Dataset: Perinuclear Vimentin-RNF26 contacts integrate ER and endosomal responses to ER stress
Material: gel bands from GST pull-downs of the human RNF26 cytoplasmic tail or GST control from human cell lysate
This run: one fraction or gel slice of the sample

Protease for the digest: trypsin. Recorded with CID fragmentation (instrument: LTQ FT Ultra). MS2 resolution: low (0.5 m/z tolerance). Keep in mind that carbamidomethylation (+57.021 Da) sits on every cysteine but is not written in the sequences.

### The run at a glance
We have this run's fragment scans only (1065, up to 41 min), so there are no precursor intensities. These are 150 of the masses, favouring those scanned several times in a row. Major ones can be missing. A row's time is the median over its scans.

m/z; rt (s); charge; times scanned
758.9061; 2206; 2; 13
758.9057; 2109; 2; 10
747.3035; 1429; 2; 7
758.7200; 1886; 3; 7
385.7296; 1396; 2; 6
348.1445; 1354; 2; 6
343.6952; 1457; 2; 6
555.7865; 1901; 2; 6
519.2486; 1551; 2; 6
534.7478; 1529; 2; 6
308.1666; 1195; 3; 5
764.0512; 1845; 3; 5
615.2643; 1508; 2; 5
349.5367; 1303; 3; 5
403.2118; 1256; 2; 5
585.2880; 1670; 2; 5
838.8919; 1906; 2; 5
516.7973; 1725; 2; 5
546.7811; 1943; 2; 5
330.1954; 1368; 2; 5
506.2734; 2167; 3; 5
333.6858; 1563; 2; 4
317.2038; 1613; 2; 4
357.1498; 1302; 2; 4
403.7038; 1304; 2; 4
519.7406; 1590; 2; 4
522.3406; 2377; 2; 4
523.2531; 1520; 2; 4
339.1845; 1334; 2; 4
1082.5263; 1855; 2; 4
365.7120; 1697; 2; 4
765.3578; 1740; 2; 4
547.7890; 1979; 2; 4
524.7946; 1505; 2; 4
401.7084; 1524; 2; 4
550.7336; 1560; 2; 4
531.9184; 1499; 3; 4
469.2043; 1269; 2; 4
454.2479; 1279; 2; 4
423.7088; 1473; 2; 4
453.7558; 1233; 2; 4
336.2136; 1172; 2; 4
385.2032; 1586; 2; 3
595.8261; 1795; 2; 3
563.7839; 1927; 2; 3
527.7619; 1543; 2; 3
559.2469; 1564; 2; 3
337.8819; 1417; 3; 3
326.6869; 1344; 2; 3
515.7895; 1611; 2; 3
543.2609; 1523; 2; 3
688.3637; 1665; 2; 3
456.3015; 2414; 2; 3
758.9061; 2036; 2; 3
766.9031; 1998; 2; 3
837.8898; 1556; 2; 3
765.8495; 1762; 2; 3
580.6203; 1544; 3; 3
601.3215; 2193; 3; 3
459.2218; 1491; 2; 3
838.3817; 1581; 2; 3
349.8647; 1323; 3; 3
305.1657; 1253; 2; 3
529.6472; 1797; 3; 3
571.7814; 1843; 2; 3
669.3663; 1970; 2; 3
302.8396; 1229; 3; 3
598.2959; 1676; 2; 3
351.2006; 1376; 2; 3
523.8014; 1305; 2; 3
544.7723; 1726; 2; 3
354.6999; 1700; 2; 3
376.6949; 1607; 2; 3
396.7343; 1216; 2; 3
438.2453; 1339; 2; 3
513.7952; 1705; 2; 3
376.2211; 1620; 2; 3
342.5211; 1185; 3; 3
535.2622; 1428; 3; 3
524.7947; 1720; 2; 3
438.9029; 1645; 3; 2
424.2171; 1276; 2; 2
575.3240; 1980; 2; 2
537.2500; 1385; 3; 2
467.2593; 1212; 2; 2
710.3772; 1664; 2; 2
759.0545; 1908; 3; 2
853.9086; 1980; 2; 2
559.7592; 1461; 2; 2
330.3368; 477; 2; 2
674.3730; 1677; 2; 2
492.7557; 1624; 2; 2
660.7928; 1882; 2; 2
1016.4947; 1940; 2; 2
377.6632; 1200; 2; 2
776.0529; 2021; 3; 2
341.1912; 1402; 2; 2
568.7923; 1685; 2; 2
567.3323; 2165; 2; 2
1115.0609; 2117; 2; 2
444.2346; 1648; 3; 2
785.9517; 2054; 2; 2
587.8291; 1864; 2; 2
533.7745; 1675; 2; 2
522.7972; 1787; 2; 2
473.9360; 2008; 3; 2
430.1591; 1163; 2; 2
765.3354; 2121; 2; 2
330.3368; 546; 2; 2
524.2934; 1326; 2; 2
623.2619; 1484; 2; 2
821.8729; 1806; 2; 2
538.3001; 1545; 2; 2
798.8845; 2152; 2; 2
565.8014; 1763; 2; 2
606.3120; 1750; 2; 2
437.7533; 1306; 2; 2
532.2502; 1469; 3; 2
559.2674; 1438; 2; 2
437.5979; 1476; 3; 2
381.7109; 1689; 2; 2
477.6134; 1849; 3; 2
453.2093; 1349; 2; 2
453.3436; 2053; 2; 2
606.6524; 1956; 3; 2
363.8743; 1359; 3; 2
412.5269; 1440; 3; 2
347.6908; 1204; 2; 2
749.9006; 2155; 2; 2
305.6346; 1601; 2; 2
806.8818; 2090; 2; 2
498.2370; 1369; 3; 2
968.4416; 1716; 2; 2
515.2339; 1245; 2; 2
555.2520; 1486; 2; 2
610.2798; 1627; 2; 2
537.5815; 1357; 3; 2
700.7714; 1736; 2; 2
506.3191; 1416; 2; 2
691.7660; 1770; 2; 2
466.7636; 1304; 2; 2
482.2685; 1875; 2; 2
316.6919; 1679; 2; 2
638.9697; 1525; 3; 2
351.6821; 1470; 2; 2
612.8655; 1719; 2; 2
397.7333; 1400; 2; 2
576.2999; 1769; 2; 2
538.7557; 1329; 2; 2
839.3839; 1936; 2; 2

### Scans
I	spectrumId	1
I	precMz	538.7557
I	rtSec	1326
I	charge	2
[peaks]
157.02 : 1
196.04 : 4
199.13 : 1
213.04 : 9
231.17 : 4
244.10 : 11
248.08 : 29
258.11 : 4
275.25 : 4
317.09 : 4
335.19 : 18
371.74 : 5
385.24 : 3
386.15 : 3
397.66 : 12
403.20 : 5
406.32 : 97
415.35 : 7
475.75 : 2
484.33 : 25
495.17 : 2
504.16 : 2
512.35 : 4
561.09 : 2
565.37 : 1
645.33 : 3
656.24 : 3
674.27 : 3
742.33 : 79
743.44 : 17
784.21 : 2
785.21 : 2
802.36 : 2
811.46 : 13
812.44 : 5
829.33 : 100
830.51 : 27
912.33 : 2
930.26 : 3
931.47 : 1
Ranked matches:
1. SCSPELQQK - near certain
From: Carbonyl reductase [NADPH] 1 (CBR1, P16152)
What each peak is:
y(7): 829.33
y(7)-18^2: 406.32
y(6): 742.33
b(2): 248.08
y(7) isotope: 830.51
b(3): 335.19
y(6) isotope: 743.44
y(7)-18: 811.46
y(7)^2: 415.35
y(6)^2: 371.74
y(3): 403.20
y(2): 275.25
y(2)-17: 258.11
b(3)-18: 317.09
b(6): 674.27
y(3)-17: 386.15
b(8): 930.26
b(6)-18: 656.24
y(5): 645.33
y(3)-18: 385.24
b(7): 802.36
y(8)^2: 495.17
b(8)-18: 912.33
b(5): 561.09

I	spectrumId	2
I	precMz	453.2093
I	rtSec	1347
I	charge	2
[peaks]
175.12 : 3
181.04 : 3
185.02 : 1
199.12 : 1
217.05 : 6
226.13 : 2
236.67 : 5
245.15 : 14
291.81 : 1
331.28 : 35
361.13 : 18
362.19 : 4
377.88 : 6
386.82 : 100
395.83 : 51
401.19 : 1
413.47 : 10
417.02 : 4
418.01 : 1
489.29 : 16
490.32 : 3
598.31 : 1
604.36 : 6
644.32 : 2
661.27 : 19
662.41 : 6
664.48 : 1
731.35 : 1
Ranked matches:
1. DEGDKWR - near certain
From: Glutathione S-transferase class-mu 26 kDa isozyme (P08515, Schistosoma japonicum)
What each peak is:
y(6)-18^2: 386.82
y(6)^2: 395.83
y(5)^2: 331.28
y(5): 661.27
y(2): 361.13
y(3): 489.29
b(2): 245.15
a(2): 217.05
y(5) isotope: 662.41
y(4): 604.36
y(2) isotope: 362.19
b(4): 417.02
y(1): 175.12
y(3) isotope: 490.32
y(5)-17: 644.32
b(4) isotope: 418.01
b(6): 731.35

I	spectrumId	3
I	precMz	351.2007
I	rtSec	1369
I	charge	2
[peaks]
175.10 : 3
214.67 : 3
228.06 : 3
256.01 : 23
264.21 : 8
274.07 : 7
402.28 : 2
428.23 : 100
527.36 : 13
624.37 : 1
Ranked matches:
1. SSVPGVR - near certain
From: Vimentin (VIM, P08670)
What each peak is:
y(4): 428.23
b(3)-18: 256.01
y(5): 527.36
y(5)^2: 264.21
y(4)^2: 214.67

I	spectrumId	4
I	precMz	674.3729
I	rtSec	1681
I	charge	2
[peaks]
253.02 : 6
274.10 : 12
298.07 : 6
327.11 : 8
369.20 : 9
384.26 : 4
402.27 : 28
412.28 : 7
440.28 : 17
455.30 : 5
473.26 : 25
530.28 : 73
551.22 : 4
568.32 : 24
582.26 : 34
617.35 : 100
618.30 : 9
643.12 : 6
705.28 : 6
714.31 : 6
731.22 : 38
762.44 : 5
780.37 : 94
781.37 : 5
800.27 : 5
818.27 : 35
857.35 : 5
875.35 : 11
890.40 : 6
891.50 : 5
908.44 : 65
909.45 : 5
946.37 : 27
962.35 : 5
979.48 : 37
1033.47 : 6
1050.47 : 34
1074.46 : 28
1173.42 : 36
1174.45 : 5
Ranked matches:
1. ALIAAQYSGAQVR - near certain
From: Elongation factor 1-gamma (EEF1G, P26641)
What each peak is:
y(6): 617.35
y(7): 780.37
y(5): 530.28
y(8): 908.44
b(7): 731.22
y(9): 979.48
b(8): 818.27
y(10): 1050.47
y(11)^2: 582.26
y(3): 402.27
b(11): 1074.46
b(10): 946.37
y(4): 473.26
b(6): 568.32
b(5): 440.28
y(2): 274.10
b(9): 875.35
y(6) isotope: 618.30
b(4): 369.20
a(5): 412.28
y(8)-18: 890.40
b(7)-17: 714.31
b(3): 298.07
y(10)-17: 1033.47
y(4)-18: 455.30
b(8)-18: 800.27
y(9)-17: 962.35
y(7)-18: 762.44
y(7) isotope: 781.37
b(9)-18: 857.35
y(8) isotope: 909.45
b(6)-17: 551.22
y(3)-18: 384.26

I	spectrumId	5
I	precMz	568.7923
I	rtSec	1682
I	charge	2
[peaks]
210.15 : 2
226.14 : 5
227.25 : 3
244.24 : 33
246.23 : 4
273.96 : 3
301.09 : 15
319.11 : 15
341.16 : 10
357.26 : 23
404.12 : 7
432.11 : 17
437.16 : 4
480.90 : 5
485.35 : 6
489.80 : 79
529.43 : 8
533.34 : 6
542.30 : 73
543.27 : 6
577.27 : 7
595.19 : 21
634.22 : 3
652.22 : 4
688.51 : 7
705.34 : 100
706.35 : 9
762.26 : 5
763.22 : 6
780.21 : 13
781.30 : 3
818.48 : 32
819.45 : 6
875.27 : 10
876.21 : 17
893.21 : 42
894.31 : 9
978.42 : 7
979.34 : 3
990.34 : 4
Ranked matches:
1. ASCLYGQLPK - near certain
From: Glutathione S-transferase P (GSTP1, P09211)
What each peak is:
y(6): 705.34
y(8)^2: 489.80
y(5): 542.30
b(8): 893.21
y(2): 244.24
y(7): 818.48
y(3): 357.26
b(5): 595.19
b(4): 432.11
b(3): 319.11
b(3)-18: 301.09
b(7): 780.21
b(8)-18: 875.27
y(6) isotope: 706.35
b(8) isotope: 894.31
y(8): 978.42
a(4): 404.12
b(5)-18: 577.27
b(7)-17: 763.22
y(5) isotope: 543.27
y(4): 485.35
y(9)^2: 533.34
y(7) isotope: 819.45
b(7)-18: 762.26
y(2)-18: 226.14
b(9): 990.34
b(6): 652.22
b(7) isotope: 781.30
b(6)-18: 634.22
y(8) isotope: 979.34

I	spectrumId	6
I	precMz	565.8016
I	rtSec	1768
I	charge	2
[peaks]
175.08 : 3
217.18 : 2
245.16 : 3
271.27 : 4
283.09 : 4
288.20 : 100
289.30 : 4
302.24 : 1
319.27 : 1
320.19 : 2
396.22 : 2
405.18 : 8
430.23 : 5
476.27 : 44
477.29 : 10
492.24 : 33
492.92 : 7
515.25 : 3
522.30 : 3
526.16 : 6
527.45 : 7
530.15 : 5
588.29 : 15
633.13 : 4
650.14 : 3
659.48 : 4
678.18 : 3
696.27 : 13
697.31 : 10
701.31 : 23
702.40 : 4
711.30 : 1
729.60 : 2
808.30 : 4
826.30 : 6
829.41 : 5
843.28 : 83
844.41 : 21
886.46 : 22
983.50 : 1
Ranked matches:
1. FPGQLNADLR - near certain
From: Tubulin beta chain (TUBB, P07437) (or a close relative)
What each peak is:
y(2): 288.20
b(8): 843.28
y(9)^2: 492.24
y(6): 701.31
y(8): 886.46
b(8) isotope: 844.41
y(5): 588.29
b(5)-17: 526.16
b(8)-17: 826.30
b(4): 430.23
y(7): 829.41
y(2)-17: 271.27
y(6) isotope: 702.40
y(1): 175.08
a(5): 515.25
b(2): 245.16
a(2): 217.18
y(9): 983.50
b(7)-17: 711.30

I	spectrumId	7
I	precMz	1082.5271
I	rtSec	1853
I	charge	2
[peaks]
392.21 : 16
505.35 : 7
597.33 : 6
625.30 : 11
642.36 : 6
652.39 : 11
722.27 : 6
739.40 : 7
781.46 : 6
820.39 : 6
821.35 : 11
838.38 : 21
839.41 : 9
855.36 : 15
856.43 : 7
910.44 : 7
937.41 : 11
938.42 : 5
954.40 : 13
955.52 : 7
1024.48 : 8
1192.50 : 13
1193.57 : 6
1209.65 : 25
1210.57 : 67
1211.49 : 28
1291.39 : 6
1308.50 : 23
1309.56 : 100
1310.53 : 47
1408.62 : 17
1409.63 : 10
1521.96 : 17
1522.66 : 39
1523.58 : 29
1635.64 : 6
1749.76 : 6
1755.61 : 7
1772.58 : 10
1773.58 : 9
Ranked matches:
1. LGEDNINVVEGNEQ[+0.9840]FISASK - very likely
From: Serine protease 1 (PRSS1, P00760, Bos taurus), a common contaminant
What each peak is:
y(12): 1309.56
y(11): 1210.57
y(12) isotope: 1310.53
y(14): 1522.66
y(14) isotope: 1523.58
y(11) isotope: 1211.49
b(8)-17: 838.38
y(13): 1408.62
y(4): 392.21
b(8): 855.36
b(9): 954.40
y(11)-18: 1192.50
y(6): 652.39
b(9)-17: 937.41
b(6)-17: 625.30
y(13) isotope: 1409.63
b(8)-17 isotope: 839.41
y(9): 1024.48
b(7)-17: 739.40
y(8): 910.44
b(9) isotope: 955.52
b(16)-17: 1755.61
y(5): 505.35
b(8) isotope: 856.43
y(7): 781.46
b(6): 642.36
y(15): 1635.64
y(16): 1749.76
b(9)-17 isotope: 938.42

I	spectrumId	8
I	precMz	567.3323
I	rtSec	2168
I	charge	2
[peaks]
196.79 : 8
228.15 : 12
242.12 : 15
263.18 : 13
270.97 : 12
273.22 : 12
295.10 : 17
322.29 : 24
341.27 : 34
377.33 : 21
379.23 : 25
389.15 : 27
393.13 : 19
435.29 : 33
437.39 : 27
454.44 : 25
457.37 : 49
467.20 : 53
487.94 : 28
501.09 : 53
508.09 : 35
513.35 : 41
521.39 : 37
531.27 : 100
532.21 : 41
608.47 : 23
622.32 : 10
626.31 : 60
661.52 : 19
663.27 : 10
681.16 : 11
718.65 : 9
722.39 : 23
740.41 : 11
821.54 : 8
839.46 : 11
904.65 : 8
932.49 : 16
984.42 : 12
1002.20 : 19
Ranked matches:
1. GILQTLNVYL - near certain
From: E3 ubiquitin-protein ligase RNF26 (RNF26, Q9BY78)
What each peak is:
b(6): 626.31
b(5): 513.35
y(4): 508.09
y(6): 722.39
y(2): 295.10
b(9)-18: 984.42
b(8): 839.46
b(7): 740.41
b(8)-18: 821.54

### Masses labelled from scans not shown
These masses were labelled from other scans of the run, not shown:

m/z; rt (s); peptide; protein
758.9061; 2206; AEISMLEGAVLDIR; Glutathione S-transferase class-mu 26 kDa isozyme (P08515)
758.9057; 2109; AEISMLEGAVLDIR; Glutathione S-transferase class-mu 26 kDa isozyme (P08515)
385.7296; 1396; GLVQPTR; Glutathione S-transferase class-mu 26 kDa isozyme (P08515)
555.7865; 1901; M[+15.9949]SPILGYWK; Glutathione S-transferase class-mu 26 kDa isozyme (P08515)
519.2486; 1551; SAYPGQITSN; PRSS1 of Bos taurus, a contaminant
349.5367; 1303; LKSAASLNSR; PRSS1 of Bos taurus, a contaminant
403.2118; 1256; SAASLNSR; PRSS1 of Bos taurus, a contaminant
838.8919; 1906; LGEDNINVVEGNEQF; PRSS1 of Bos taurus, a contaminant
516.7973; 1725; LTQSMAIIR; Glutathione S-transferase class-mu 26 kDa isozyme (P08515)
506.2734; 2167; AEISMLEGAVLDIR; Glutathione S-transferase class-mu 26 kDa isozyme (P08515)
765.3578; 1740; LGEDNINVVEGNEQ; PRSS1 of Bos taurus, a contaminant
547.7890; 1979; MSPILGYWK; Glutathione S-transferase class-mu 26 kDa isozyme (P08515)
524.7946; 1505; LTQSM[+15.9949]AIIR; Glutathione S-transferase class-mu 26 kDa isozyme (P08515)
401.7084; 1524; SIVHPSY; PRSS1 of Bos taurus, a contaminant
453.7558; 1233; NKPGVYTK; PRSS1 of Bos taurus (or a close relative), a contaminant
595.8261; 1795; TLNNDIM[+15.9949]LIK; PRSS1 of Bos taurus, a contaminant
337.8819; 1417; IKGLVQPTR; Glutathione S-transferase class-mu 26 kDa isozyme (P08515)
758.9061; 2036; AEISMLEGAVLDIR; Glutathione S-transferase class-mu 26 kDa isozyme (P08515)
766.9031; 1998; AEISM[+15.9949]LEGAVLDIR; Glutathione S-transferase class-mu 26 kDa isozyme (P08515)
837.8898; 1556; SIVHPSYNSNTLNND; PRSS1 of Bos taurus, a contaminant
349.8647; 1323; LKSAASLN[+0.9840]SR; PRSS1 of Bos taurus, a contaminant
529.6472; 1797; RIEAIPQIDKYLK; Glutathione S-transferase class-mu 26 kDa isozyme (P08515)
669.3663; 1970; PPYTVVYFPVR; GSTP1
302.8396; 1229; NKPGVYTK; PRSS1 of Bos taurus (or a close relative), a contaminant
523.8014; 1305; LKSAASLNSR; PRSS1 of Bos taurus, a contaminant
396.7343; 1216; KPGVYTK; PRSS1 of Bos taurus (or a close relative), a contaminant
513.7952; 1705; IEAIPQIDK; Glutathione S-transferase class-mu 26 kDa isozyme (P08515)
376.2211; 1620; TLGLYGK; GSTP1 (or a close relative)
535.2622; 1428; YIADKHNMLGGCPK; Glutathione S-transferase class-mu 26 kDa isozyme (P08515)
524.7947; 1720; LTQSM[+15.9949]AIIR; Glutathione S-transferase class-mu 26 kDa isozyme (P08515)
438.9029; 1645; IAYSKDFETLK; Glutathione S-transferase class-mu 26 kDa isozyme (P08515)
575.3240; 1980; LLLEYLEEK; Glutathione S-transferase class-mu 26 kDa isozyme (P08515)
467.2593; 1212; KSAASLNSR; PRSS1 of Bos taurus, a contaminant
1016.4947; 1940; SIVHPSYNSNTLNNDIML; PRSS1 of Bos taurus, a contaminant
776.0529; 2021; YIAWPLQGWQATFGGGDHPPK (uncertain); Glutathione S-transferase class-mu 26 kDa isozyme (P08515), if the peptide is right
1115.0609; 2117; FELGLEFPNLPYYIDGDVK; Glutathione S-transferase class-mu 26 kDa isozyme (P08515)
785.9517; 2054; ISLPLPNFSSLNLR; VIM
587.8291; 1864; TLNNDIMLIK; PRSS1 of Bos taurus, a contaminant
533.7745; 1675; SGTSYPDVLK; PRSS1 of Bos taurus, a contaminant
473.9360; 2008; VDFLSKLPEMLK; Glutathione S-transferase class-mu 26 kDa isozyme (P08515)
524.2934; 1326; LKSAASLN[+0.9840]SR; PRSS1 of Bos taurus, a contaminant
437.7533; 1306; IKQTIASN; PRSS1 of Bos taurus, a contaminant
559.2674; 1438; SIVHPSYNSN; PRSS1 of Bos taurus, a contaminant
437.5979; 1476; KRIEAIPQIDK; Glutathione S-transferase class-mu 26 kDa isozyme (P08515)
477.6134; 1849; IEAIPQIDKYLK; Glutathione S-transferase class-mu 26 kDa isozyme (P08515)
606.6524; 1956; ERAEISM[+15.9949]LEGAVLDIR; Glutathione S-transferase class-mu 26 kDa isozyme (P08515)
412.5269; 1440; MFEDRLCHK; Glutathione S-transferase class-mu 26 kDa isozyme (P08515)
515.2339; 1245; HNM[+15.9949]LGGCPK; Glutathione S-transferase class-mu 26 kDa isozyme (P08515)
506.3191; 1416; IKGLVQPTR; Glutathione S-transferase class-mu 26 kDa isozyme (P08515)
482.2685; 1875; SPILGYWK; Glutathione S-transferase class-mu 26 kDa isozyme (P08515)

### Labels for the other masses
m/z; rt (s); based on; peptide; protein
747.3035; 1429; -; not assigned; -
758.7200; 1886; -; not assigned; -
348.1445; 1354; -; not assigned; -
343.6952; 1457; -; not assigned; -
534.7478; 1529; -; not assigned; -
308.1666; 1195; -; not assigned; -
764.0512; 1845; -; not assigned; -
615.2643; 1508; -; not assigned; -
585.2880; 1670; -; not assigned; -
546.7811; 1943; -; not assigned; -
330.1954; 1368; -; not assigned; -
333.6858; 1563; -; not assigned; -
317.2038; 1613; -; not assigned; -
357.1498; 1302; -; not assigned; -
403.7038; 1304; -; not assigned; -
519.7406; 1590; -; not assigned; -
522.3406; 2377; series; likely an ethoxylated polymer, one of a series with steps of C2H4O; -
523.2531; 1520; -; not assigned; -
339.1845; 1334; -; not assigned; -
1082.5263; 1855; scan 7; LGEDNINVVEGNEQ[+0.9840]FISASK; PRSS1 of Bos taurus, a contaminant
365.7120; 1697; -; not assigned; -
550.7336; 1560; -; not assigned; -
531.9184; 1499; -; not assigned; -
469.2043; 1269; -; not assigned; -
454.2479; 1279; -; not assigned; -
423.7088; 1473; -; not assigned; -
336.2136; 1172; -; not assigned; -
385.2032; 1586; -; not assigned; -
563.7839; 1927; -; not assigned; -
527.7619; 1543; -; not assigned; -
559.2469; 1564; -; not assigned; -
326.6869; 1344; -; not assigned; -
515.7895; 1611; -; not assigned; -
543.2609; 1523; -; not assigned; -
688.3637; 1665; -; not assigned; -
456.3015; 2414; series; likely an ethoxylated polymer, one of a series with steps of C2H4O; -
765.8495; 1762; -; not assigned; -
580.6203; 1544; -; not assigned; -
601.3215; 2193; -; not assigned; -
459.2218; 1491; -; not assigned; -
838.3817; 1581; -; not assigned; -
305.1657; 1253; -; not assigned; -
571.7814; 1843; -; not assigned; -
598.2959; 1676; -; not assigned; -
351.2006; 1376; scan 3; SSVPGVR; VIM
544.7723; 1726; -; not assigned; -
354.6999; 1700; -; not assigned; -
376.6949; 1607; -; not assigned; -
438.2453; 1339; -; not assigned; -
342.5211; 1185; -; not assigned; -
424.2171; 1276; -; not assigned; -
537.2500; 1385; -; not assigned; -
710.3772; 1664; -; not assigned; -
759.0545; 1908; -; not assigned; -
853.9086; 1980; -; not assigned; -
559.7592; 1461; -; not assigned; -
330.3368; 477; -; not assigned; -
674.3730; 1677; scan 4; ALIAAQYSGAQVR; EEF1G
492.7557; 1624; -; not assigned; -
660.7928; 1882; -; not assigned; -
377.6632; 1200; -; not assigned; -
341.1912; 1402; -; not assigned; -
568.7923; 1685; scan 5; ASCLYGQLPK; GSTP1
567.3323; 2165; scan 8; GILQTLNVYL; RNF26
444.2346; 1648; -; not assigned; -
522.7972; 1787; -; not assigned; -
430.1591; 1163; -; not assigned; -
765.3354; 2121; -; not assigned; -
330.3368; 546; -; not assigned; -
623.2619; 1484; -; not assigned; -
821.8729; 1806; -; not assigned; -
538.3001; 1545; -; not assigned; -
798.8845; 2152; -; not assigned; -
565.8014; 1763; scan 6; FPGQLNADLR; TUBB (or a close relative)
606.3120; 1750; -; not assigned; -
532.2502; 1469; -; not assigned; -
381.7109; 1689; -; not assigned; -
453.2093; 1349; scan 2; DEGDKWR; Glutathione S-transferase class-mu 26 kDa isozyme (P08515)
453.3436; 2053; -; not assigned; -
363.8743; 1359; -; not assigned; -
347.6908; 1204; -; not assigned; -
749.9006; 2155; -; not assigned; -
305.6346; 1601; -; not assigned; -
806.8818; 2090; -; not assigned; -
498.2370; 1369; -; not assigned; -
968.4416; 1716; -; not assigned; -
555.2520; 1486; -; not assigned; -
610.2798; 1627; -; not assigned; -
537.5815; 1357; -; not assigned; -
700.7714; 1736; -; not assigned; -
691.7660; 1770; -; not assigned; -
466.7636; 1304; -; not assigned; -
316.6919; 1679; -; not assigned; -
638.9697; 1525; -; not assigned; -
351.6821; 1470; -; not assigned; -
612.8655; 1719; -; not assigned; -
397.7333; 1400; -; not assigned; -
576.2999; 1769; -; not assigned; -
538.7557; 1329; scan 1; SCSPELQQK; CBR1
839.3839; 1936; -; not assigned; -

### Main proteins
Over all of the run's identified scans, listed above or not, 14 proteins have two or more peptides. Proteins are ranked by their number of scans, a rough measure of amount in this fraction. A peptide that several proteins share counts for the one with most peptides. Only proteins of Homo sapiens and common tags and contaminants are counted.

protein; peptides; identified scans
Serine protease 1 (PRSS1, P00760, Bos taurus), a common contaminant; 43; 141
Glutathione S-transferase class-mu 26 kDa isozyme (P08515, Schistosoma japonicum); 32; 129
Vimentin (VIM, P08670); 15; 22
Elongation factor 1-gamma (EEF1G, P26641); 12; 15
Carbonyl reductase [NADPH] 1 (CBR1, P16152); 11; 14
Glutathione S-transferase P (GSTP1, P09211); 9; 14
Tubulin beta chain (TUBB, P07437); 9; 11
Keratin, type II cytoskeletal 1 (KRT1, P04264), a common contaminant; 8; 8
Keratin, type I cytoskeletal 10 (KRT10, P13645), a common contaminant; 7; 8
E3 ubiquitin-protein ligase RNF26 (RNF26, Q9BY78); 4; 4
Glutathione reductase, mitochondrial (GSR, P00390); 3; 3
Tubulin alpha-1B chain (TUBA1B, P68363) (or a close relative); 2; 3
Keratin, type I cytoskeletal 9 (KRT9, P35527), a common contaminant; 2; 2
Ubiquitin-ribosomal protein eL40 fusion protein (UBA52, P62987) (or a close relative); 2; 2